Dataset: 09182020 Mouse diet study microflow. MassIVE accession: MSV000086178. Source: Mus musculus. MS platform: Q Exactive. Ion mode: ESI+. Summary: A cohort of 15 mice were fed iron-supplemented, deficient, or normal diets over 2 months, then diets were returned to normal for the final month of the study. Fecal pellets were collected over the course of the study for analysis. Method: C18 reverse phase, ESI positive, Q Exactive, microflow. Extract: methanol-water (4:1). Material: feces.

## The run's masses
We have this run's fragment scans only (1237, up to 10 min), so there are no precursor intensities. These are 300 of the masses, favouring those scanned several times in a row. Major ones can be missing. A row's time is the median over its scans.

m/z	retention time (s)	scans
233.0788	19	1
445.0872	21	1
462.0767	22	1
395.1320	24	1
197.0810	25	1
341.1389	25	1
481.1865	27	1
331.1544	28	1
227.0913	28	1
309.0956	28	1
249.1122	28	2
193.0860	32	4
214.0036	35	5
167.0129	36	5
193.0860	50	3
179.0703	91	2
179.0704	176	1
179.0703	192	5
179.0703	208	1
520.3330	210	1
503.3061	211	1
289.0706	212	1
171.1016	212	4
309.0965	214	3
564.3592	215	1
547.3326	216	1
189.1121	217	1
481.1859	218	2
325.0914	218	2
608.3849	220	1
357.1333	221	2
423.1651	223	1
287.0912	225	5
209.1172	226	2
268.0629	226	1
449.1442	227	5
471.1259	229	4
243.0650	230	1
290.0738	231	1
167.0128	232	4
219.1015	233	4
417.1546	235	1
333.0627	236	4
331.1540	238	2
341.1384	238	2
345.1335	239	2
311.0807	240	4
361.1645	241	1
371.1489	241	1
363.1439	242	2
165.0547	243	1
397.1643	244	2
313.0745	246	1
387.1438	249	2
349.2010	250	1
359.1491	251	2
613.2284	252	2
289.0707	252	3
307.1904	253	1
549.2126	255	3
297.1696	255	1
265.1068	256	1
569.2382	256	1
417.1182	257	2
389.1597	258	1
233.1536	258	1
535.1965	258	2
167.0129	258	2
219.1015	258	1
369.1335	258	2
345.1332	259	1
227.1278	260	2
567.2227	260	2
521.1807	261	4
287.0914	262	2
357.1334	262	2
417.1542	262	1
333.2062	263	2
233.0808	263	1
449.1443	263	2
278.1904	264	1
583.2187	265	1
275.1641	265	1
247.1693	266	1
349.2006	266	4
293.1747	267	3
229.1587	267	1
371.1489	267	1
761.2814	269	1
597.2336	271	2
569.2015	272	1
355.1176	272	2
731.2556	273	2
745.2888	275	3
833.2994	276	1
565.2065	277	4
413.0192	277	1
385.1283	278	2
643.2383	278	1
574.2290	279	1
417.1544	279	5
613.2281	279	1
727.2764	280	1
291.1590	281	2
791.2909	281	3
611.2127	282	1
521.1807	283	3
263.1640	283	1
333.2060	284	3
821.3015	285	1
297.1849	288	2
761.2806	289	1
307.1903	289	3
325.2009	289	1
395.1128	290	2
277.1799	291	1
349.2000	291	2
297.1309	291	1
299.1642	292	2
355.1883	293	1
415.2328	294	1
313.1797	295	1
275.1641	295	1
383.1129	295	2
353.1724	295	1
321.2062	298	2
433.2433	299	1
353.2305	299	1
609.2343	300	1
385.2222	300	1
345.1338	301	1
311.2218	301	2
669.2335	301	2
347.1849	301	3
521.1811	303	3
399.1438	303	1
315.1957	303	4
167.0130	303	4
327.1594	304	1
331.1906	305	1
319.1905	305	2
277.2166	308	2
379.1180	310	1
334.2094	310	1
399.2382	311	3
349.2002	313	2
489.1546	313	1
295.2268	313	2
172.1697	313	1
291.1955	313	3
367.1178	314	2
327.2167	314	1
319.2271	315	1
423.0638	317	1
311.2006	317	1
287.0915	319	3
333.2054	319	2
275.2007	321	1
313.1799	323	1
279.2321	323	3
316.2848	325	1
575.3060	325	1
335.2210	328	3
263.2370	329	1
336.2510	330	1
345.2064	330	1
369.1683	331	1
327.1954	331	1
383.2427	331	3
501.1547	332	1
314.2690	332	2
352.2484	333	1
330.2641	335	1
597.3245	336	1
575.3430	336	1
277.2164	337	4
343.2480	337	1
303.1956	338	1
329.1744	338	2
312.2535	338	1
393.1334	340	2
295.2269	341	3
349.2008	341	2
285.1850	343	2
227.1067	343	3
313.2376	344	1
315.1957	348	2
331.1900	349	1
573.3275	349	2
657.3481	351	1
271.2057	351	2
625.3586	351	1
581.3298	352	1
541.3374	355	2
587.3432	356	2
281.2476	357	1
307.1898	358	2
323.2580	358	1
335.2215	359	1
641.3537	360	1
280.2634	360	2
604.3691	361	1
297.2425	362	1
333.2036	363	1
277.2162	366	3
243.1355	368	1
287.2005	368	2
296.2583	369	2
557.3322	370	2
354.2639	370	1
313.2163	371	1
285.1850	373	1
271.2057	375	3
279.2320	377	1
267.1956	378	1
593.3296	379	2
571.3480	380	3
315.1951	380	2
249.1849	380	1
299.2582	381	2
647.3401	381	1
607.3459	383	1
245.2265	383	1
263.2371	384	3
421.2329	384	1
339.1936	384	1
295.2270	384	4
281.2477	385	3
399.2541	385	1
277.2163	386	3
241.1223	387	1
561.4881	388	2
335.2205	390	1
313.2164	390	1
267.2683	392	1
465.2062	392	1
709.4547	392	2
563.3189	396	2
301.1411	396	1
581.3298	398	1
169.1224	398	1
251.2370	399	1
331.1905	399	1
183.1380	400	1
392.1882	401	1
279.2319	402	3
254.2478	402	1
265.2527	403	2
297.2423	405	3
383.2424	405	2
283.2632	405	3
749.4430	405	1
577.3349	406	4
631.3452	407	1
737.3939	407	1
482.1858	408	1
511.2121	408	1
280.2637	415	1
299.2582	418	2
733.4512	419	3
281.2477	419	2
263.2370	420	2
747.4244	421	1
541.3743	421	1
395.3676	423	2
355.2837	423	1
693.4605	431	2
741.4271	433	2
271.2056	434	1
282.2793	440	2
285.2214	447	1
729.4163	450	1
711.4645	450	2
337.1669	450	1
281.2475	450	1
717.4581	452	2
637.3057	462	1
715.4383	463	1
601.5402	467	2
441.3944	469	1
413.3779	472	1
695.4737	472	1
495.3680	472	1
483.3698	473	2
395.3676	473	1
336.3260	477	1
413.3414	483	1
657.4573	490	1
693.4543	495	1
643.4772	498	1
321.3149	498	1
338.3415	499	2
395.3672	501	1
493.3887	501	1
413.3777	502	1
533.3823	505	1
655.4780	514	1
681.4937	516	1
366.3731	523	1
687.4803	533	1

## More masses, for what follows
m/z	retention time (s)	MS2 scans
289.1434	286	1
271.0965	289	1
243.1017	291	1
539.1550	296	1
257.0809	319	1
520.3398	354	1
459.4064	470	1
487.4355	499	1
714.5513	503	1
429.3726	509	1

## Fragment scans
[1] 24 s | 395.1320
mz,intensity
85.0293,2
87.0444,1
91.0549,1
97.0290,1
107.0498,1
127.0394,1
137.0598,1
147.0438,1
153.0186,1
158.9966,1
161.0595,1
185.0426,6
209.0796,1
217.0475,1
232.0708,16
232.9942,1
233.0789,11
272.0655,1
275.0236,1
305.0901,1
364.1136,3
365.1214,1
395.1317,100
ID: Formula C17H24O9, ion [M+Na]+. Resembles Syringin (C(O)C=Cc1cc(OC)c(OC2OC(CO)C(O)C(O)C2O)c(OC)c1) but not peak for peak; possibly an isomer. Class: Organic oxygen compounds > Organooxygen compounds.
Peaks: 185.0426 C6H10NaO5+; 217.0475 C10H10NaO4+; 232.0708 C11H13NaO4+•; 233.0789 C11H14NaO4+; 364.1136 C16H21NaO8+•; 365.1214 C16H22NaO8+ loss of CH2O; 395.1317 C17H24NaO9+ (precursor)

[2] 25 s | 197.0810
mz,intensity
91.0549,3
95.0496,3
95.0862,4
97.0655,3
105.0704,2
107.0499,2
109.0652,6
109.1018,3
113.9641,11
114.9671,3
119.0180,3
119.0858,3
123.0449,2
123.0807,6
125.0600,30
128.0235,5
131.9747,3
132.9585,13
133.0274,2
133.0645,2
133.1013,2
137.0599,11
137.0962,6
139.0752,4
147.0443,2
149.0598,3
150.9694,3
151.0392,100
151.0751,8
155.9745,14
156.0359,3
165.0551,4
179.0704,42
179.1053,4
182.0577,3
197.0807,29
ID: Tentatively beta-Hydroxypropiovanillone, COc1cc(C(=O)CCO)ccc1O (C10H12O4, [M+H]+). (p = 0.55).
Peaks: 95.0862 C7H11+; 109.0652 C7H9O+ loss of C3H4O3; 123.0807 C8H11O+ loss of C2H2O3; 125.0600 C7H9O2+ loss of C3H4O2; 137.0599 C8H9O2+ loss of C2H4O2; 151.0392 C8H7O3+ loss of C2H6O; 151.0751 C9H11O2+ loss of CH2O2; 179.0704 C10H11O3+ loss of H2O; 197.0807 C10H13O4+ (precursor)
Structure candidates for C10H12O4 [M+H]+, most likely first: beta-Hydroxypropiovanillone, COc1cc(C(=O)CCO)ccc1O: 0.55; 3-hydroxy-1-(3-hydroxy-4-methoxyphenyl)propan-1-one, COc1ccc(C(=O)CCO)cc1O: 0.03; something else: 0.42

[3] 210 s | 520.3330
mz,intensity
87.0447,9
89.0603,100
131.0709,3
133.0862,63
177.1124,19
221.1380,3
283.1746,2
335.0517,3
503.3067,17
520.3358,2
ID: Level 2: undecaethylene glycol | C22H46O12 | [M+NH4]+ | OCCOCCOCCOCCOCCOCCOCCOCCOCCOCCOCCO. Compound class: Organic oxygen compounds > Organooxygen compounds.
Peaks: 87.0447 C4H7O2+; 89.0603 C4H9O2+ from *CCOCCO; 131.0709 C6H11O3+; 133.0862 C6H13O3+ from *CCOCCOCCO; 177.1124 C8H17O4+ from *CCOCCOCCOCCO; 221.1380 C10H21O5+ from *CCOCCOCCOCCOCCO; 503.3067 C22H47O12+ loss of NH3; 520.3358 C22H50NO12+ (precursor)

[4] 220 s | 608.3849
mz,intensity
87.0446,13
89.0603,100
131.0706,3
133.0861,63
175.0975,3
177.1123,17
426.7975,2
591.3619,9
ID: Tentative: HO-PEG13-OH (C26H54O14, [M+NH4]+), OCCOCCOCCOCCOCCOCCOCCOCCOCCOCCOCCOCCOCCO, or a close isomer.
Peaks: 87.0446 C4H7O2+; 89.0603 C4H9O2+; 133.0861 C6H13O3+; 177.1123 C8H17O4+

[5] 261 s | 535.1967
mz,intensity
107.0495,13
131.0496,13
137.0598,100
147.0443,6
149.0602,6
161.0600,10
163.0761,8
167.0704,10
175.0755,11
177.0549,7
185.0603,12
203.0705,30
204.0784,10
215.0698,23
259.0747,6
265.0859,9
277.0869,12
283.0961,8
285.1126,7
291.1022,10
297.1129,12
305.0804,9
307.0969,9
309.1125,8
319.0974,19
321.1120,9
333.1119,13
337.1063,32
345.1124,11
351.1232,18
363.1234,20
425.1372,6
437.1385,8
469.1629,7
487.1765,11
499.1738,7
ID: [M+H]+ of C30H30O9; a weak lead is COc1cc(C2Oc3c(OC)cc(C4Oc5c(OC)cc(C=CC=O)cc5C4CO)cc3C2CO)ccc1O or something close to it. (p = 0.51).
Peaks: 107.0495 C7H7O+; 131.0496 C9H7O+; 137.0598 C8H9O2+; 147.0443 C9H7O2+; 149.0602 C9H9O2+; 161.0600 C10H9O2+; 163.0761 C10H11O2+; 167.0704 C9H11O3+; 175.0755 C11H11O2+; 177.0549 C10H9O3+; 185.0603 C12H9O2+; 203.0705 C12H11O3+; 215.0698 C13H11O3+; 265.0859 C17H13O3+; 277.0869 C18H13O3+; 283.0961 C17H15O4+; 285.1126 C17H17O4+; 291.1022 C19H15O3+; 297.1129 C18H17O4+; 307.0969 C19H15O4+; 309.1125 C19H17O4+; 319.0974 C20H15O4+; 321.1120 C20H17O4+; 333.1119 C21H17O4+; 345.1124 C22H17O4+; 351.1232 C21H19O5+; 363.1234 C22H19O5+; 437.1385 C28H21O5+; 487.1765 C29H27O7+ loss of CH4O2
Structure candidates for C30H30O9 [M+H]+, most likely first: COc1cc(C2Oc3c(OC)cc(C4Oc5c(OC)cc(C=CC=O)cc5C4CO)cc3C2CO)ccc1O: 0.43; something else: 0.57

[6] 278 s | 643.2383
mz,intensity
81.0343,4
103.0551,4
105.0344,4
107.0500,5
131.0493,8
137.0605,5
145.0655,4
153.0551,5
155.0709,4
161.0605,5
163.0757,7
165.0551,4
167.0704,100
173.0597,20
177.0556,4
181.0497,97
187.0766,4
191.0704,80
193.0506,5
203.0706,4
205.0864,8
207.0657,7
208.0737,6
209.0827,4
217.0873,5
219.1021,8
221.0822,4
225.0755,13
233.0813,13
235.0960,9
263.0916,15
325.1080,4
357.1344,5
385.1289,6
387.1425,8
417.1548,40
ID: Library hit: HDPP-syringaresinol; C33H38O13; [M+H]+; COc1cc(C(=O)C(CO)Oc2c(OC)cc(C3OCC4C(c5cc(OC)c(O)c(OC)c5)OCC34)cc2OC)cc(OC)c1O.
Peaks: 81.0343 C5H5O+; 103.0551 C8H7+; 107.0500 C7H7O+; 131.0493 C9H7O+; 137.0605 C8H9O2+; 145.0655 C10H9O+; 153.0551 C8H9O3+ from *c1cc(OC)c(O)c(OC)c1; 155.0709 C8H11O3+ from *c1cc(OC)c(O)c(OC)c1; 161.0605 C10H9O2+; 163.0757 C10H11O2+; 165.0551 C9H9O3+; 167.0704 C9H11O3+; 173.0597 C11H9O2+; 181.0497 C9H9O4+ from *C(=O)c1cc(OC)c(O)c(OC)c1; 187.0766 C12H11O2+; 191.0704 C11H11O3+; 203.0706 C12H11O3+; 205.0864 C12H13O3+; 207.0657 C11H11O4+; 217.0873 C13H13O3+; 219.1021 C13H15O3+; 225.0755 C11H13O5+ from *C(CO)C(=O)c1cc(OC)c(O)c(OC)c1; 233.0813 C13H13O4+; 235.0960 C13H15O4+; 263.0916 C14H15O5+; 325.1080 C19H17O5+; 357.1344 C20H21O6+; 385.1289 C21H21O7+; 417.1548 C22H25O8+

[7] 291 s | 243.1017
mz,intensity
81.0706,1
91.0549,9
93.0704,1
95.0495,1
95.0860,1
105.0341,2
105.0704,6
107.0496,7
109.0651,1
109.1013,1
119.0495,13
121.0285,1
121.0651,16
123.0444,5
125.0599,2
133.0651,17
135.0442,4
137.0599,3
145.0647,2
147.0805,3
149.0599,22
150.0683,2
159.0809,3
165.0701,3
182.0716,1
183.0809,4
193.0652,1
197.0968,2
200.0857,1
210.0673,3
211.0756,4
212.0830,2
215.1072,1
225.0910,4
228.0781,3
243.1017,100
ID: [M+H]+ of C15H14O3; probably Pinostilbene, COc1cc(O)cc(C=Cc2ccc(O)cc2)c1 or a near isomer. (p = 0.78). Likely class: Stilbenes.
Peaks: 81.0706 C6H9+; 91.0549 C7H7+; 93.0704 C7H9+; 95.0495 C6H7O+; 95.0860 C7H11+; 105.0341 C7H5O+; 105.0704 C8H9+; 107.0496 C7H7O+; 109.0651 C7H9O+; 119.0495 C8H7O+; 121.0285 C7H5O2+; 121.0651 C8H9O+; 123.0444 C7H7O2+; 125.0599 C7H9O2+; 133.0651 C9H9O+; 135.0442 C8H7O2+; 137.0599 C8H9O2+; 145.0647 C10H9O+ loss of C5H6O2; 147.0805 C10H11O+ loss of C5H4O2; 149.0599 C9H9O2+ loss of C6H6O; 159.0809 C11H11O+ loss of C4H4O2; 165.0701 C13H9+ loss of C2H6O3; 183.0809 C13H11O+ loss of C2H4O2; 193.0652 C14H9O+; 197.0968 C14H13O+ loss of CH2O2; 210.0673 C14H10O2+•; 211.0756 C14H11O2+ loss of CH4O; 215.1072 C14H15O2+ loss of CO; 225.0910 C15H13O2+ loss of H2O; 228.0781 C14H12O3+•; 243.1017 C15H15O3+ (precursor)
Structure candidates for C15H14O3 [M+H]+, most likely first: Pinostilbene, COc1cc(O)cc(C=Cc2ccc(O)cc2)c1: 0.36; 3-[2-(2-hydroxyphenyl)ethenyl]-5-methoxyphenol, COc1cc(O)cc(C=Cc2ccccc2O)c1: 0.11; Desoxyrhapontigenin, COc1ccc(C=Cc2cc(O)cc(O)c2)cc1: 0.05; 3-[(E)-2-(3-hydroxyphenyl)ethenyl]-5-methoxyphenol, COc1cc(O)cc(C=Cc2cccc(O)c2)c1: 0.03; something else: 0.45

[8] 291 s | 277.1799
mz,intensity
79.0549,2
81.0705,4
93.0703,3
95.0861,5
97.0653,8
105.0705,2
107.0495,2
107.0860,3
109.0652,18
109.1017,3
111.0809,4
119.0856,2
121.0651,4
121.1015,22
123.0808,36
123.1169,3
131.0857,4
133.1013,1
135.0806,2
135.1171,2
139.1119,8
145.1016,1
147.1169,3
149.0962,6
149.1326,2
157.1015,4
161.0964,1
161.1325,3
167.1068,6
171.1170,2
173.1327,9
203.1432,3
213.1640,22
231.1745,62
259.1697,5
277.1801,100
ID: Tentatively 13-Keto-8(14)-Podocarpen-18-oic acid, CC1(C(=O)O)CCCC2(C)C3CCC(=O)C=C3CCC12 (C17H24O3, [M+H]+). (p = 0.61).
Peaks: 81.0705 C6H9+; 93.0703 C7H9+; 95.0861 C7H11+; 97.0653 C6H9O+; 107.0860 C8H11+; 109.0652 C7H9O+; 109.1017 C8H13+; 111.0809 C7H11O+; 121.0651 C8H9O+; 123.0808 C8H11O+; 123.1169 C9H15+; 131.0857 C10H11+; 139.1119 C9H15O+; 147.1169 C11H15+; 149.0962 C10H13O+; 157.1015 C12H13+; 161.1325 C12H17+; 167.1068 C10H15O2+; 173.1327 C13H17+; 203.1432 C14H19O+ loss of C3H6O2; 213.1640 C16H21+ loss of CH2O2 + H2O; 231.1745 C16H23O+ loss of CH2O2; 259.1697 C17H23O2+ loss of H2O; 277.1801 C17H25O3+ (precursor)
Structure candidates for C17H24O3 [M+H]+, most likely first: 13-Keto-8(14)-Podocarpen-18-oic acid, CC1(C(=O)O)CCCC2(C)C3CCC(=O)C=C3CCC12: 0.61; CC1(C(=O)O)CCC2C(CCC3=CC(=O)CCC32C)C1: 0.04; CC(C)=C1CC(C)(C(=O)O)C23CCCC12CC(=O)CC3: 0.03; something else: 0.32

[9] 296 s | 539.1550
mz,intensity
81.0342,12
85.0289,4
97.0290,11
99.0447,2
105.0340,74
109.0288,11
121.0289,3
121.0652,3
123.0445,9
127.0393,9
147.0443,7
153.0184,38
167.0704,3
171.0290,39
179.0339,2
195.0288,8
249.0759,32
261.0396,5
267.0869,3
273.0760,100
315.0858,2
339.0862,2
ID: [M+H]+ of C28H26O11; probably O=C(OCC1OC(Oc2cc(O)c3c(c2)OC(c2ccc(O)cc2)CC3=O)C(O)C(O)C1O)c1ccccc1 or a near isomer. (p = 0.73). Likely class: Flavonoids.
Peaks: 81.0342 C5H5O+; 97.0290 C5H5O2+; 105.0340 C7H5O+; 109.0288 C6H5O2+; 123.0445 C7H7O2+; 127.0393 C6H7O3+; 147.0443 C9H7O2+; 153.0184 C7H5O4+; 171.0290 C7H7O5+; 195.0288 C9H7O5+; 249.0759 C13H13O5+; 261.0396 C13H9O6+; 273.0760 C15H13O5+

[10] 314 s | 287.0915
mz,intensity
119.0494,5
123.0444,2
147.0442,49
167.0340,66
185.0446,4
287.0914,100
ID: C16H14O5, seen as [M+H]+. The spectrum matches Sakuranetin, COc1cc(O)c2c(c1)OC(c1ccc(O)cc1)CC2=O (MSI level 2).
Peaks: 119.0494 C8H7O+; 147.0442 C9H7O2+; 167.0340 C8H7O4+; 287.0914 C16H15O5+ (precursor)

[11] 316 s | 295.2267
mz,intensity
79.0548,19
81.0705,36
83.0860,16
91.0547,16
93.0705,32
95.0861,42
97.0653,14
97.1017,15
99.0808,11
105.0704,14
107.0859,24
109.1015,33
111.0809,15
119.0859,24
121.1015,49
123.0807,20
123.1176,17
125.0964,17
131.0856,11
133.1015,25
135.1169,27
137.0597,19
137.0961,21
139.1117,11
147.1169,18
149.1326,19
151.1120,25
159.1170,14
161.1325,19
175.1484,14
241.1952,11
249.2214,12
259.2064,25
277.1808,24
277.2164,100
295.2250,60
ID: C18H30O3, [M+H]+: FA 18:3;O or an isomer (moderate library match). Only the carbons, unsaturation and extra oxygens of the chain are known. Compound class: fatty acid.
Peaks: 79.0548 C6H7+; 81.0705 C6H9+; 83.0860 C6H11+; 91.0547 C7H7+; 93.0705 C7H9+; 95.0861 C7H11+; 97.0653 C6H9O+; 97.1017 C7H13+; 99.0808 C6H11O+; 105.0704 C8H9+; 107.0859 C8H11+; 109.1015 C8H13+; 111.0809 C7H11O+; 119.0859 C9H11+; 123.1176 C9H15+; 131.0856 C10H11+; 133.1015 C10H13+; 135.1169 C10H15+; 137.0961 C9H13O+; 139.1117 C9H15O+; 147.1169 C11H15+; 149.1326 C11H17+; 151.1120 C10H15O+; 159.1170 C12H15+; 161.1325 C12H17+; 175.1484 C13H19+; 241.1952 C18H25+ loss of 3 H2O; 249.2214 C17H29O+ loss of CH2O2; 259.2064 C18H27O+ loss of 2 H2O; 277.2164 C18H29O2+ loss of H2O; 295.2250 C18H31O3+ (precursor)

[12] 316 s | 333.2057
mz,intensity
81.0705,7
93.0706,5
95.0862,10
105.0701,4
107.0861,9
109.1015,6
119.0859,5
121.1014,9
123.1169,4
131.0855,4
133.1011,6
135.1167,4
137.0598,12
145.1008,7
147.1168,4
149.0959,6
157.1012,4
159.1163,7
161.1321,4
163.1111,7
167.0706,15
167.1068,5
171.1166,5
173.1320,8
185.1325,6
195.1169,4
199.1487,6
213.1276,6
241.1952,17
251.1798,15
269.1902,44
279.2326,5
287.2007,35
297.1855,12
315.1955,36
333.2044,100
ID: [M+H]+ of C20H28O4. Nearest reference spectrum 7beta,18-Dihydroxykaurenolide, C=C1CC23CC1CCC2C1(C)CCCC2(CO)C(=O)OC(C21)C3O; the fit is partial, so an isomer is as likely. The isomer C=C1CCC2C(C)(CO)C(O)CCC2(C)C1C=CC1=CCOC1=O fits about as well. Belongs to Lipids and lipid-like molecules > Prenol lipids.
Peaks: 81.0705 C6H9+; 93.0706 C7H9+; 95.0862 C7H11+; 105.0701 C8H9+; 107.0861 C8H11+; 119.0859 C9H11+; 131.0855 C10H11+; 145.1008 C11H13+; 147.1168 C11H15+; 149.0959 C10H13O+; 157.1012 C12H13+; 159.1163 C12H15+; 161.1321 C12H17+; 171.1166 C13H15+; 173.1320 C13H17+; 185.1325 C14H17+; 199.1487 C15H19+; 213.1276 C15H17O+; 241.1952 C18H25+ loss of C2H4O4; 251.1798 C19H23+; 269.1902 C19H25O+ loss of CH2O2 + H2O; 287.2007 C19H27O2+ loss of CH2O2; 315.1955 C20H27O3+ loss of H2O; 333.2044 C20H29O4+ (precursor)

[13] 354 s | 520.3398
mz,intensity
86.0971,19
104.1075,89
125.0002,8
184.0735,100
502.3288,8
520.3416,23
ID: lysophosphatidylcholine; LPC 18:2; C26H50NO7P; [M+H]+.
Peaks: 86.0971 C5H12N+; 104.1075 C5H14NO+; 125.0002 C2H6O4P+; 184.0735 C5H15NO4P+; 502.3288 C26H49NO6P+ loss of H2O; 520.3416 C26H51NO7P+ (precursor)

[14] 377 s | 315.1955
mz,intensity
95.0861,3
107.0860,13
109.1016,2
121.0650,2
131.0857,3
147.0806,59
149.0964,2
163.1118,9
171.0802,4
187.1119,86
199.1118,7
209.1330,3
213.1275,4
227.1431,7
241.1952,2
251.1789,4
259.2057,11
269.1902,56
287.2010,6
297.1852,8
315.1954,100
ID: [M+H]+ of C20H26O3. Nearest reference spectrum 1,4a-dimethyl-9-oxo-7-propan-2-yl-3,4,10,10a-tetrahydro-2H-phenanthrene-1-carboxylic acid, CC(C)c1ccc2c(c1)C(=O)CC1C(C)(C(=O)O)CCCC21C; the fit is partial, so an isomer is as likely.
Peaks: 131.0857 C10H11+; 147.0806 C10H11O+; 171.0802 C12H11O+; 187.1119 C13H15O+; 199.1118 C14H15O+; 209.1330 C16H17+; 213.1275 C15H17O+; 227.1431 C16H19O+ loss of C4H8O2; 269.1902 C19H25O+ loss of CH2O2; 315.1954 C20H27O3+ (precursor)

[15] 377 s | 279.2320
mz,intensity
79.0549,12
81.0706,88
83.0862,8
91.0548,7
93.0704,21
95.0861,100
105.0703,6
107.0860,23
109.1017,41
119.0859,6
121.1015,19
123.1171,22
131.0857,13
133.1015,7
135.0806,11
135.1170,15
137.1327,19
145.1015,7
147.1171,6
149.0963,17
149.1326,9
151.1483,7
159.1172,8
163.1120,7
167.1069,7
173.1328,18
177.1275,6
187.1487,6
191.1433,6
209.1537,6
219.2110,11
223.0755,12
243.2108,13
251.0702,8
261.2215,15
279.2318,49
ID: Probably FA 18:3, C18H30O2, as [M+H]+. (p = 0.83).
Peaks: 79.0549 C6H7+; 81.0706 C6H9+; 83.0862 C6H11+; 91.0548 C7H7+; 93.0704 C7H9+; 95.0861 C7H11+; 105.0703 C8H9+; 107.0860 C8H11+; 109.1017 C8H13+; 119.0859 C9H11+; 123.1171 C9H15+; 131.0857 C10H11+; 133.1015 C10H13+; 135.0806 C9H11O+; 135.1170 C10H15+; 137.1327 C10H17+; 145.1015 C11H13+; 147.1171 C11H15+; 149.0963 C10H13O+; 149.1326 C11H17+; 151.1483 C11H19+; 163.1120 C11H15O+; 167.1069 C10H15O2+; 177.1275 C12H17O+; 191.1433 C13H19O+ loss of C5H12O; 209.1537 C13H21O2+ loss of C5H10; 219.2110 C16H27+ loss of C2H4O2; 243.2108 C18H27+ loss of 2 H2O; 261.2215 C18H29O+ loss of H2O; 279.2318 C18H31O2+ (precursor)

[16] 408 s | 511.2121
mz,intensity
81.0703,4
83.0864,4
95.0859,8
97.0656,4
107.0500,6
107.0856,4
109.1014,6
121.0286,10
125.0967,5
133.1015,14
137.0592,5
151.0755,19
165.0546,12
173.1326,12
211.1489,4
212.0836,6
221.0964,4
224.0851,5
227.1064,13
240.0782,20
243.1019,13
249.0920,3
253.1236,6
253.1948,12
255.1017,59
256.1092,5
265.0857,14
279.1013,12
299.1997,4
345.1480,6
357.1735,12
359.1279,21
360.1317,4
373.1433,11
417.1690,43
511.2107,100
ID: [M+H]+ of C32H30O6; probably COc1cc(C=Cc2ccc3c(c2)C(c2cc(OC)cc(OC)c2)C(c2ccc(O)cc2)O3)cc(OC)c1 or a near isomer. (p = 0.85).
Peaks: 81.0703 C6H9+; 83.0864 C6H11+; 95.0859 C7H11+; 97.0656 C6H9O+; 107.0500 C7H7O+; 107.0856 C8H11+; 109.1014 C8H13+; 121.0286 C7H5O2+; 125.0967 C8H13O+; 133.1015 C10H13+; 137.0592 C8H9O2+; 151.0755 C9H11O2+; 165.0546 C9H9O3+; 173.1326 C13H17+; 211.1489 C16H19+; 221.0964 C16H13O+; 227.1064 C15H15O2+; 240.0782 C15H12O3+•; 243.1019 C15H15O3+; 249.0920 C17H13O2+; 253.1236 C17H17O2+; 255.1017 C16H15O3+; 265.0857 C17H13O3+; 279.1013 C18H15O3+; 359.1279 C23H19O4+; 373.1433 C24H21O4+; 511.2107 C32H31O6+ (precursor)
Structure candidates for C32H30O6 [M+H]+, most likely first: COc1cc(C=Cc2ccc3c(c2)C(c2cc(OC)cc(OC)c2)C(c2ccc(O)cc2)O3)cc(OC)c1: 0.45; COc1ccc(C=Cc2ccc3c(c2)C(c2ccc(OC)c(OC)c2)C(c2ccc(O)cc2)O3)cc1OC: 0.04; COc1cc(C=Cc2ccc3c(c2)C(c2ccc(O)cc2)C(c2cc(OC)cc(OC)c2)O3)cc(OC)c1 (in silico): 0.04; something else: 0.47

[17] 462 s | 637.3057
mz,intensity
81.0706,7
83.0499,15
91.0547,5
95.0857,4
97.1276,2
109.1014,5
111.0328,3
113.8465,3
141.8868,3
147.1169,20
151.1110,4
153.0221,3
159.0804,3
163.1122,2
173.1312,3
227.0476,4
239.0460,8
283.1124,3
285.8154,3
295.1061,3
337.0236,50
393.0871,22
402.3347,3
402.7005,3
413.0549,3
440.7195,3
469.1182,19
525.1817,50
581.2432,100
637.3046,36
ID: Tentatively CC(C)(C)c1ccc(OP2(=O)OCC3(CO2)COP(=O)(Oc2ccc(C(C)(C)C)cc2C(C)(C)C)OC3)c(C(C)(C)C)c1 (C33H50O8P2, [M+H]+). (p = 0.63).
Peaks: 81.0706 C6H9+; 83.0499 C5H7O+; 91.0547 C7H7+; 95.0857 C7H11+; 109.1014 C8H13+; 147.1169 C11H15+; 337.0236 C11H15O8P2+; 393.0871 C15H23O8P2+; 469.1182 C21H27O8P2+; 525.1817 C25H35O8P2+; 581.2432 C29H43O8P2+ loss of C4H8; 637.3046 C33H51O8P2+ (precursor)
Structure candidates for C33H50O8P2 [M+H]+, most likely first: CC(C)(C)c1ccc(OP2(=O)OCC3(CO2)COP(=O)(Oc2ccc(C(C)(C)C)cc2C(C)(C)C)OC3)c(C(C)(C)C)c1: 0.63; something else: 0.37

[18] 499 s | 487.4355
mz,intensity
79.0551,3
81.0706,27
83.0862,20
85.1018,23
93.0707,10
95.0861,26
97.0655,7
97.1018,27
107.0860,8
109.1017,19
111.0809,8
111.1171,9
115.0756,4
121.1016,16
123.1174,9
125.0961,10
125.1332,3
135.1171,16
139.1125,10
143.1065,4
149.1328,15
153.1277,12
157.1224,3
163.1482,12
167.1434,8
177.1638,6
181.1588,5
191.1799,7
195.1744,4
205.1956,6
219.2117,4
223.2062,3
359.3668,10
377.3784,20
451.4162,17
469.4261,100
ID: Probably MG 26:0;O, C29H58O5, as [M+H]+. (p = 0.79).
Peaks: 81.0706 C6H9+; 83.0862 C6H11+; 85.1018 C6H13+; 93.0707 C7H9+; 95.0861 C7H11+; 97.0655 C6H9O+; 97.1018 C7H13+; 107.0860 C8H11+; 109.1017 C8H13+; 111.0809 C7H11O+; 111.1171 C8H15+; 123.1174 C9H15+; 125.0961 C8H13O+; 135.1171 C10H15+; 139.1125 C9H15O+; 149.1328 C11H17+; 153.1277 C10H17O+; 163.1482 C12H19+; 167.1434 C11H19O+; 177.1638 C13H21+; 181.1588 C12H21O+; 191.1799 C14H23+; 195.1744 C13H23O+; 205.1956 C15H25+; 219.2117 C16H27+; 377.3784 C26H49O+; 451.4162 C29H55O3+ loss of 2 H2O; 469.4261 C29H57O4+ loss of H2O

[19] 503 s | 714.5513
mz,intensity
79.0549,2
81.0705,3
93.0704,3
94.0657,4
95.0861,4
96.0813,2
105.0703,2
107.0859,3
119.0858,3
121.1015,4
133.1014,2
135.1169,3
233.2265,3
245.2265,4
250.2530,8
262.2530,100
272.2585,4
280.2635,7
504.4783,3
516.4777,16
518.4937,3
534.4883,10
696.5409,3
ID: Tentatively the lipid HexCer 34:2;O3 (C40H75NO9, [M+H]+). (p = 0.63).
Peaks: 94.0657 C6H8N+; 245.2265 C18H29+; 250.2530 C17H32N+; 262.2530 C18H32N+; 272.2585 C16H34NO2+; 280.2635 C18H34NO+; 516.4777 C34H62NO2+; 534.4883 C34H64NO3+

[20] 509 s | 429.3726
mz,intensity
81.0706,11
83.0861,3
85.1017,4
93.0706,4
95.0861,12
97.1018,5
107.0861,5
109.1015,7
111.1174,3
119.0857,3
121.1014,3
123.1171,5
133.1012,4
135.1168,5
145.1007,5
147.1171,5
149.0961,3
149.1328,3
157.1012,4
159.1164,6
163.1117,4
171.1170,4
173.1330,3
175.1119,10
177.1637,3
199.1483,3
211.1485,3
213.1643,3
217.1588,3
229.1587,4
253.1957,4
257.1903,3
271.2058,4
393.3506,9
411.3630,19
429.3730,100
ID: [M+H]+ of C29H48O2; a weak lead is CCC(CCC(C)C1CCC2C3C(=O)C=C4CC(O)CCC4(C)C3CCC12C)C(C)C or something close to it. (p = 0.50). Likely class: Steroids and steroid derivatives.
Peaks: 81.0706 C6H9+; 83.0861 C6H11+; 85.1017 C6H13+; 93.0706 C7H9+; 95.0861 C7H11+; 97.1018 C7H13+; 107.0861 C8H11+; 109.1015 C8H13+; 111.1174 C8H15+; 119.0857 C9H11+; 123.1171 C9H15+; 133.1012 C10H13+; 135.1168 C10H15+; 145.1007 C11H13+; 147.1171 C11H15+; 149.0961 C10H13O+; 149.1328 C11H17+; 157.1012 C12H13+; 159.1164 C12H15+; 163.1117 C11H15O+; 171.1170 C13H15+; 173.1330 C13H17+; 175.1119 C12H15O+; 177.1637 C13H21+; 199.1483 C15H19+; 211.1485 C16H19+; 213.1643 C16H21+; 217.1588 C15H21O+; 229.1587 C16H21O+; 257.1903 C18H25O+; 271.2058 C19H27O+; 411.3630 C29H47O+ loss of H2O; 429.3730 C29H49O2+ (precursor)
Structure candidates for C29H48O2 [M+H]+, most likely first: CCC(CCC(C)C1CCC2C3C(=O)C=C4CC(O)CCC4(C)C3CCC12C)C(C)C: 0.24; 6alpha-hydroxystigmast-4-en-3-one, CCC(CCC(C)C1CCC2C3CC(O)C4=CC(=O)CCC4(C)C3CCC12C)C(C)C: 0.10; CCC(CCC(C)C1CCC2C3C(C=O)=C4CC(O)CCC4(C)C3CCC12C)C(C)C: 0.05; something else: 0.61

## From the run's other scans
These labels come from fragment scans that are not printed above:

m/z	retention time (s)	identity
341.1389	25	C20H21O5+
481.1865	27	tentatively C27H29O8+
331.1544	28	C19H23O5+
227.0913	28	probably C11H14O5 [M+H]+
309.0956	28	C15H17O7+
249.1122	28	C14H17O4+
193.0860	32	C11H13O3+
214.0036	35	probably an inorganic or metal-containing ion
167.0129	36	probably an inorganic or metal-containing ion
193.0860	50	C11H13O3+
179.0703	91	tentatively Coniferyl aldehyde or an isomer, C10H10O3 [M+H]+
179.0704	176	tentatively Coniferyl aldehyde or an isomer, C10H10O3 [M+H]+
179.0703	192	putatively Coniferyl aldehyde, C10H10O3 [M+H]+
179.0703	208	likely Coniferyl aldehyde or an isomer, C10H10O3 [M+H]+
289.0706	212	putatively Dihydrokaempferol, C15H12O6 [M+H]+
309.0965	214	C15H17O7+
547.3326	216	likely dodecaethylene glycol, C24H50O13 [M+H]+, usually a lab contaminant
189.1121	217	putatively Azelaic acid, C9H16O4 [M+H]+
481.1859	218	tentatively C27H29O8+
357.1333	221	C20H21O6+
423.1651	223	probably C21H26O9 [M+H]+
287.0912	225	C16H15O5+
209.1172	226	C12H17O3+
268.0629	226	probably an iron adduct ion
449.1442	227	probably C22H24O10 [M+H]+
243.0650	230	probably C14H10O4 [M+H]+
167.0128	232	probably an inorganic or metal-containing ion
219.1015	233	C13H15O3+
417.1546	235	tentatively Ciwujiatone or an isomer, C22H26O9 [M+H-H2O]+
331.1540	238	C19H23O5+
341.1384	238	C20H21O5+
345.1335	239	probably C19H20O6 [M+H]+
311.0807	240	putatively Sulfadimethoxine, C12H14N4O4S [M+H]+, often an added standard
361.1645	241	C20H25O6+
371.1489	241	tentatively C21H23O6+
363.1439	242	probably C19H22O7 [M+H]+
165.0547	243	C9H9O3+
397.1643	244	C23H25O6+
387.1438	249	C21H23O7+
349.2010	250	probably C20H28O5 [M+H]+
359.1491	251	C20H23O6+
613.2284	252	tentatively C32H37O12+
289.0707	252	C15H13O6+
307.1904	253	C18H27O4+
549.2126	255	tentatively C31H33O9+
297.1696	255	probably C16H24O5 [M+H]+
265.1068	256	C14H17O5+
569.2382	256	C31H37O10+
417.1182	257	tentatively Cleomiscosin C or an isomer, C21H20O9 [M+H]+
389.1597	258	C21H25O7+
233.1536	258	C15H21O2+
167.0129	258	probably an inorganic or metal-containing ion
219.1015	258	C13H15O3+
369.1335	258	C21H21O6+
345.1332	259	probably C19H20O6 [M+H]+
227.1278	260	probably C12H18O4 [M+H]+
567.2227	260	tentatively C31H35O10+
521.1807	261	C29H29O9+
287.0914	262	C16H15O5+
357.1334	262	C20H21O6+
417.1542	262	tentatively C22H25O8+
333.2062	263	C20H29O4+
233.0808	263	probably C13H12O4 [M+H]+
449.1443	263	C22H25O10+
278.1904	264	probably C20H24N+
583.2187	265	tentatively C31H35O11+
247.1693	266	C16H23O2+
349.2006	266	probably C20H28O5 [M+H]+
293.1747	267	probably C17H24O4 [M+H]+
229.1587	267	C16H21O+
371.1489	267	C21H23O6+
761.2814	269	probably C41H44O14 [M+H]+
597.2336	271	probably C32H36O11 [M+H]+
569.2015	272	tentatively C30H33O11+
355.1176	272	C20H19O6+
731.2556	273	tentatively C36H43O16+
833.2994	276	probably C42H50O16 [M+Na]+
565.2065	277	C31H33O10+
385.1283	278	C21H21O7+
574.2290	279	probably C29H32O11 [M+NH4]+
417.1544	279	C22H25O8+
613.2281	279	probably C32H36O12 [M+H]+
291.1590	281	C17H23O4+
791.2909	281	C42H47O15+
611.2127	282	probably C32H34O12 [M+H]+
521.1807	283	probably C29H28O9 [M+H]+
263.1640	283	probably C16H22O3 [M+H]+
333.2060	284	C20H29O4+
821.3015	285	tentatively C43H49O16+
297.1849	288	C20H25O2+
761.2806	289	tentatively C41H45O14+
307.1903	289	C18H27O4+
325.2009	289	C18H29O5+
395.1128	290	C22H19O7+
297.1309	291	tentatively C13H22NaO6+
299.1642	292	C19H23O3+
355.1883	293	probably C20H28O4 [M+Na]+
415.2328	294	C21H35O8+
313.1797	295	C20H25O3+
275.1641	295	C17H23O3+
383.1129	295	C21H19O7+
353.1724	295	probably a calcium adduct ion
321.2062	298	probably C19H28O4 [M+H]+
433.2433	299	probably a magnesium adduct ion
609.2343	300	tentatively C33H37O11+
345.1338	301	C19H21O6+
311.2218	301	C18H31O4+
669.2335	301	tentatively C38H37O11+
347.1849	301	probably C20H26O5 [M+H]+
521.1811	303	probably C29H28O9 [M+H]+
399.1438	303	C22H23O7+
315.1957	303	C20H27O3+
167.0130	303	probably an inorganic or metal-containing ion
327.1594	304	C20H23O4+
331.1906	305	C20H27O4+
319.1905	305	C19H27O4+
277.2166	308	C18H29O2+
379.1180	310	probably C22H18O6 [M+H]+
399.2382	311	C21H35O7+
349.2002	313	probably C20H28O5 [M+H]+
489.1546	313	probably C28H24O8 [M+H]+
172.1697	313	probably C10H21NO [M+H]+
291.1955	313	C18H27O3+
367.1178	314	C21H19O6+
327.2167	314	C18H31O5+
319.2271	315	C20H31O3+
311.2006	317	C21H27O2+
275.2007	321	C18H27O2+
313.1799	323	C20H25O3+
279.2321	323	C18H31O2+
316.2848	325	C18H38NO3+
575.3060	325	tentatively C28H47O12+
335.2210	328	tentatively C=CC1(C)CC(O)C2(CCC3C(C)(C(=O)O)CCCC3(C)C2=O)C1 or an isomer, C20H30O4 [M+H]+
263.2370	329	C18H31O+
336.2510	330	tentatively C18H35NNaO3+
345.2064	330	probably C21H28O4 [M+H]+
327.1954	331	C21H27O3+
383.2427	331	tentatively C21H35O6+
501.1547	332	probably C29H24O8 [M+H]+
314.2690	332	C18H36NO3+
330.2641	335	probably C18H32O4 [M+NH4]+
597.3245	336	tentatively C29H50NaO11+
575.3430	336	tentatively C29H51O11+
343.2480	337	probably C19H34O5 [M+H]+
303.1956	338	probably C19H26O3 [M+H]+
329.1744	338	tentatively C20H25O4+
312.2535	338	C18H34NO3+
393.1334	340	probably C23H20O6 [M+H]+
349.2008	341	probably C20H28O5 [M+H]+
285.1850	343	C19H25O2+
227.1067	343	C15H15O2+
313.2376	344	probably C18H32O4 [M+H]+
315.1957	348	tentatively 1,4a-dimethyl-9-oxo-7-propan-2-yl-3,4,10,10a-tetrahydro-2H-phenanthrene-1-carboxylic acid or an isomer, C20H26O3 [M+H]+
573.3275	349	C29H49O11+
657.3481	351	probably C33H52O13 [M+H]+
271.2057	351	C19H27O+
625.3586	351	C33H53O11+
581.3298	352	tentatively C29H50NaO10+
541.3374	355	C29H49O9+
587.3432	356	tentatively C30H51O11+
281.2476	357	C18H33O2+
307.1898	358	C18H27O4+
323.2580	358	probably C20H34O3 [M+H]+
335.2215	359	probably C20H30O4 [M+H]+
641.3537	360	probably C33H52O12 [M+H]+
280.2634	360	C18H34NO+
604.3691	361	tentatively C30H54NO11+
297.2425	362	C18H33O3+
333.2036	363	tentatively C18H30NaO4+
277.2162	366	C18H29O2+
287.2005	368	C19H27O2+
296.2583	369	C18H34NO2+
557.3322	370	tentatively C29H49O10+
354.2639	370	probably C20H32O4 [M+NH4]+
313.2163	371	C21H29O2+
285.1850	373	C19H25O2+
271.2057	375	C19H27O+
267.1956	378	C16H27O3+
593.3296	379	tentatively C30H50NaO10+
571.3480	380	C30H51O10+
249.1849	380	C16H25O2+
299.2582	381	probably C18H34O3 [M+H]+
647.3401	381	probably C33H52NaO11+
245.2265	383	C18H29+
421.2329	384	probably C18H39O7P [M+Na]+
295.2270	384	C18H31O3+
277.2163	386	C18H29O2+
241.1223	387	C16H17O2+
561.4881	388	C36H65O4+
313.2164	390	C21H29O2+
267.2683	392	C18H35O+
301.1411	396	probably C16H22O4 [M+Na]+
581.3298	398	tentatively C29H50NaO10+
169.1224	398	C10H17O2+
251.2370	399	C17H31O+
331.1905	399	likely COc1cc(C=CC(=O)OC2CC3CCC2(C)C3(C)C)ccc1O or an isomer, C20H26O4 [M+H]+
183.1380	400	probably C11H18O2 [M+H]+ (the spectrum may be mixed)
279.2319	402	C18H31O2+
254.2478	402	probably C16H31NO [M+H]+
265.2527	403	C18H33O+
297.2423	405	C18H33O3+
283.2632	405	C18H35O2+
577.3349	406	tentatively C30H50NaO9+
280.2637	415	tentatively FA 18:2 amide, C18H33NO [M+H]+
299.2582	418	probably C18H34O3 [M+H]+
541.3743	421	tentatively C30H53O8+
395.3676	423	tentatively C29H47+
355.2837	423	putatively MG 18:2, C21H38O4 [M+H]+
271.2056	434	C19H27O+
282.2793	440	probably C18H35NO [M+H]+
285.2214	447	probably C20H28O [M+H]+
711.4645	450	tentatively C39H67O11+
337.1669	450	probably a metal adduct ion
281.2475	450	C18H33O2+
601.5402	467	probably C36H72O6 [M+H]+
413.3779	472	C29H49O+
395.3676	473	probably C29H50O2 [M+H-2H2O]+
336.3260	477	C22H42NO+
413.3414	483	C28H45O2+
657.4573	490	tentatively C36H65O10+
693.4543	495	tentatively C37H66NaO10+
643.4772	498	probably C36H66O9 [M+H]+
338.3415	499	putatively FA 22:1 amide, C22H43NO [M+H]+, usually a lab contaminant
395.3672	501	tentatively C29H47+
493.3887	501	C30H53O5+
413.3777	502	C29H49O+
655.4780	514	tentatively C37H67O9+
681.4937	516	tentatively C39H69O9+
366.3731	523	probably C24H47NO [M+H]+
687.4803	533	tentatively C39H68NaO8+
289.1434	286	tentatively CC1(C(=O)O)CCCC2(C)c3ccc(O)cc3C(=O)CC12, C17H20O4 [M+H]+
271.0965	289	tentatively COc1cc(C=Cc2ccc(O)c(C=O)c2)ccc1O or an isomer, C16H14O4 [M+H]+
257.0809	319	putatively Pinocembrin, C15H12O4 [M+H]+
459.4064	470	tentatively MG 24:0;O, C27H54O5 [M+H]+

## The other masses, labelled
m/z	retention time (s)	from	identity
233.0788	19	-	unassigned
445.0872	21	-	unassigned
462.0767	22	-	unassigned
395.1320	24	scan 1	tentatively Syringin or an isomer, C17H24O9 [M+Na]+
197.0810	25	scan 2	tentatively beta-Hydroxypropiovanillone, C10H12O4 [M+H]+
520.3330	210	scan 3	putatively undecaethylene glycol, C22H46O12 [M+NH4]+, usually a lab contaminant
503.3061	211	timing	probably [M+H]+ of the molecule that gives 520.3330 (putatively undecaethylene glycol), usually a lab contaminant
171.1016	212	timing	probably [M+H-H2O]+ of the molecule that gives 189.1121 (putatively Azelaic acid)
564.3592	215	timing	probably [M+NH4]+ of the molecule that gives 547.3326 (likely dodecaethylene glycol), usually a lab contaminant
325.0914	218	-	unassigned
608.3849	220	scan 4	tentatively HO-PEG13-OH or an isomer, C26H54O14 [M+NH4]+, usually a lab contaminant
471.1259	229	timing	probably [M+Na]+ of the molecule that gives 449.1442 (C22H24O10)
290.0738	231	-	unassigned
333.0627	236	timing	probably [M+Na]+ of the molecule that gives 311.0807 (putatively Sulfadimethoxine), often an added standard
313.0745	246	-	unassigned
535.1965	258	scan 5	tentatively COc1cc(C2Oc3c(OC)cc(C4Oc5c(OC)cc(C=CC=O)cc5C4CO)cc3C2CO)ccc1O or an isomer, C30H30O9 [M+H]+
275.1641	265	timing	probably [M+H-H2O]+ of the molecule that gives 293.1747 (C17H24O4)
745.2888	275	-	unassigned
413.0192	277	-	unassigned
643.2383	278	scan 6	putatively HDPP-syringaresinol, C33H38O13 [M+H]+
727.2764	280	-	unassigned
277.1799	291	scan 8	tentatively 13-Keto-8(14)-Podocarpen-18-oic acid, C17H24O3 [M+H]+
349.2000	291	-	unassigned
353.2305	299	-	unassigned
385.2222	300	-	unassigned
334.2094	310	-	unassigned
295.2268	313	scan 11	tentatively FA 18:3;O or an isomer, C18H30O3 [M+H]+
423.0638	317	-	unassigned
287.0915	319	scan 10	putatively Sakuranetin, C16H14O5 [M+H]+
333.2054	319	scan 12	tentatively 7beta,18-Dihydroxykaurenolide or an isomer, C20H28O4 [M+H]+
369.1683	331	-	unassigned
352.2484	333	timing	probably [M+NH4]+ of the molecule that gives 335.2210 (C20H30O4)
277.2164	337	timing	probably [M+H-2H2O]+ of the molecule that gives 330.2641 (C18H32O4)
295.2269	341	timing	probably [M+H-H2O]+ of the molecule that gives 313.2376 (C18H32O4)
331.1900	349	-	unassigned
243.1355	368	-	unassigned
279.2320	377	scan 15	likely FA 18:3, C18H30O2 [M+H]+
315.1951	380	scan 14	tentatively 1,4a-dimethyl-9-oxo-7-propan-2-yl-3,4,10,10a-tetrahydro-2H-phenanthrene-1-carboxylic acid or an isomer, C20H26O3 [M+H]+
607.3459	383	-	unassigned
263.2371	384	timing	probably [M+H-2H2O]+ of the molecule that gives 299.2582 (C18H34O3)
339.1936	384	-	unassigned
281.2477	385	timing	probably [M+H-H2O]+ of the molecule that gives 299.2582 (C18H34O3)
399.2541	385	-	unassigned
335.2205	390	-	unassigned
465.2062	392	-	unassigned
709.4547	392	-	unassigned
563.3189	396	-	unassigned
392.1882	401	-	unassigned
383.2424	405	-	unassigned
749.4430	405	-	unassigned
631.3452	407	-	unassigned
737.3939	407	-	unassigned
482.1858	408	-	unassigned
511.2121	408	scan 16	likely COc1cc(C=Cc2ccc3c(c2)C(c2cc(OC)cc(OC)c2)C(c2ccc(O)cc2)O3)cc(OC)c1 or an isomer, C32H30O6 [M+H]+
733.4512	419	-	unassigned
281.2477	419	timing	probably [M+H-H2O]+ of the molecule that gives 299.2582 (C18H34O3)
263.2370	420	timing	probably [M+H-NH3]+ of the molecule that gives 280.2637 (tentatively FA 18:2 amide)
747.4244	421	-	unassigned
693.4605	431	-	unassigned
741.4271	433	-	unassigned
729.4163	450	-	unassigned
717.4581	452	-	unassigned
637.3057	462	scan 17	tentatively CC(C)(C)c1ccc(OP2(=O)OCC3(CO2)COP(=O)(Oc2ccc(C(C)(C)C)cc2C(C)(C)C)OC3)c(C(C)(C)C)c1, C33H50O8P2 [M+H]+, usually a lab contaminant
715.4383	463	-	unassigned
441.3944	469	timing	probably [M+H-H2O]+ of the molecule that gives 459.4064 (tentatively MG 24:0;O)
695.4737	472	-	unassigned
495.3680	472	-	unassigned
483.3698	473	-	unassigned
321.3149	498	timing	probably [M+H-NH3]+ of the molecule that gives 338.3415 (putatively FA 22:1 amide), usually a lab contaminant
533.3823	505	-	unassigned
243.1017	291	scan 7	likely Pinostilbene or an isomer, C15H14O3 [M+H]+
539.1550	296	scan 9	likely O=C(OCC1OC(Oc2cc(O)c3c(c2)OC(c2ccc(O)cc2)CC3=O)C(O)C(O)C1O)c1ccccc1 or an isomer, C28H26O11 [M+H]+
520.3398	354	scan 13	LPC 18:2, C26H50NO7P [M+H]+
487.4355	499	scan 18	likely MG 26:0;O, C29H58O5 [M+H]+
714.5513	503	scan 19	tentatively HexCer 34:2;O3, C40H75NO9 [M+H]+
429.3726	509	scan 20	tentatively CCC(CCC(C)C1CCC2C3C(=O)C=C4CC(O)CCC4(C)C3CCC12C)C(C)C or an isomer, C29H48O2 [M+H]+

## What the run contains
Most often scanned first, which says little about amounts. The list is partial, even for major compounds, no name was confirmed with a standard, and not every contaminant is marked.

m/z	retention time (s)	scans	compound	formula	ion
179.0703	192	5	putatively Coniferyl aldehyde	C10H10O3	[M+H]+
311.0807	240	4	putatively Sulfadimethoxine, often an added standard	C12H14N4O4S	[M+H]+
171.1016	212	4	putatively Azelaic acid	C9H16O4	probably [M+H-H2O]+
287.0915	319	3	putatively Sakuranetin	C16H14O5	[M+H]+
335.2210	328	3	tentatively C=CC1(C)CC(O)C2(CCC3C(C)(C(=O)O)CCCC3(C)C2=O)C1 or an isomer	C20H30O4	[M+H]+
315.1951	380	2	tentatively 1,4a-dimethyl-9-oxo-7-propan-2-yl-3,4,10,10a-tetrahydro-2H-phenanthrene-1-carboxylic acid or an isomer	C20H26O3	[M+H]+
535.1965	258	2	tentatively COc1cc(C2Oc3c(OC)cc(C4Oc5c(OC)cc(C=CC=O)cc5C4CO)cc3C2CO)ccc1O or an isomer	C30H30O9	[M+H]+
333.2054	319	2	tentatively 7beta,18-Dihydroxykaurenolide or an isomer	C20H28O4	[M+H]+
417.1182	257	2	tentatively Cleomiscosin C or an isomer	C21H20O9	[M+H]+
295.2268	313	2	tentatively FA 18:3;O or an isomer	C18H30O3	[M+H]+
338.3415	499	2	putatively FA 22:1 amide, usually a lab contaminant	C22H43NO	[M+H]+
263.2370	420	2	tentatively FA 18:2 amide	C18H33NO	probably [M+H-NH3]+
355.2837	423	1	putatively MG 18:2	C21H38O4	[M+H]+
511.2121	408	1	likely COc1cc(C=Cc2ccc3c(c2)C(c2cc(OC)cc(OC)c2)C(c2ccc(O)cc2)O3)cc(OC)c1 or an isomer	C32H30O6	[M+H]+
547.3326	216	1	likely dodecaethylene glycol, usually a lab contaminant	C24H50O13	[M+H]+
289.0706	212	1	putatively Dihydrokaempferol	C15H12O6	[M+H]+
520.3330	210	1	putatively undecaethylene glycol, usually a lab contaminant	C22H46O12	[M+NH4]+
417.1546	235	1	tentatively Ciwujiatone or an isomer	C22H26O9	[M+H-H2O]+
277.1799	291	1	tentatively 13-Keto-8(14)-Podocarpen-18-oic acid	C17H24O3	[M+H]+
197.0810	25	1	tentatively beta-Hydroxypropiovanillone	C10H12O4	[M+H]+
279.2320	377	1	likely FA 18:3	C18H30O2	[M+H]+
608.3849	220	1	tentatively HO-PEG13-OH or an isomer, usually a lab contaminant	C26H54O14	[M+NH4]+
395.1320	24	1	tentatively Syringin or an isomer	C17H24O9	[M+Na]+
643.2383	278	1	putatively HDPP-syringaresinol	C33H38O13	[M+H]+
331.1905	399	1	likely COc1cc(C=CC(=O)OC2CC3CCC2(C)C3(C)C)ccc1O or an isomer	C20H26O4	[M+H]+
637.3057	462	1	tentatively CC(C)(C)c1ccc(OP2(=O)OCC3(CO2)COP(=O)(Oc2ccc(C(C)(C)C)cc2C(C)(C)C)OC3)c(C(C)(C)C)c1, usually a lab contaminant	C33H50O8P2	[M+H]+
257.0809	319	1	putatively Pinocembrin	C15H12O4	[M+H]+
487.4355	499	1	likely MG 26:0;O	C29H58O5	[M+H]+
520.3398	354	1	LPC 18:2	C26H50NO7P	[M+H]+
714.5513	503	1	tentatively HexCer 34:2;O3	C40H75NO9	[M+H]+
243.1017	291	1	likely Pinostilbene or an isomer	C15H14O3	[M+H]+
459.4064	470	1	tentatively MG 24:0;O	C27H54O5	[M+H]+
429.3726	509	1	tentatively CCC(CCC(C)C1CCC2C3C(=O)C=C4CC(O)CCC4(C)C3CCC12C)C(C)C or an isomer	C29H48O2	[M+H]+
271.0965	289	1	tentatively COc1cc(C=Cc2ccc(O)c(C=O)c2)ccc1O or an isomer	C16H14O4	[M+H]+
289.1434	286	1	tentatively CC1(C(=O)O)CCCC2(C)c3ccc(O)cc3C(=O)CC12	C17H20O4	[M+H]+
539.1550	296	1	likely O=C(OCC1OC(Oc2cc(O)c3c(c2)OC(c2ccc(O)cc2)CC3=O)C(O)C(O)C1O)c1ccccc1 or an isomer	C28H26O11	[M+H]+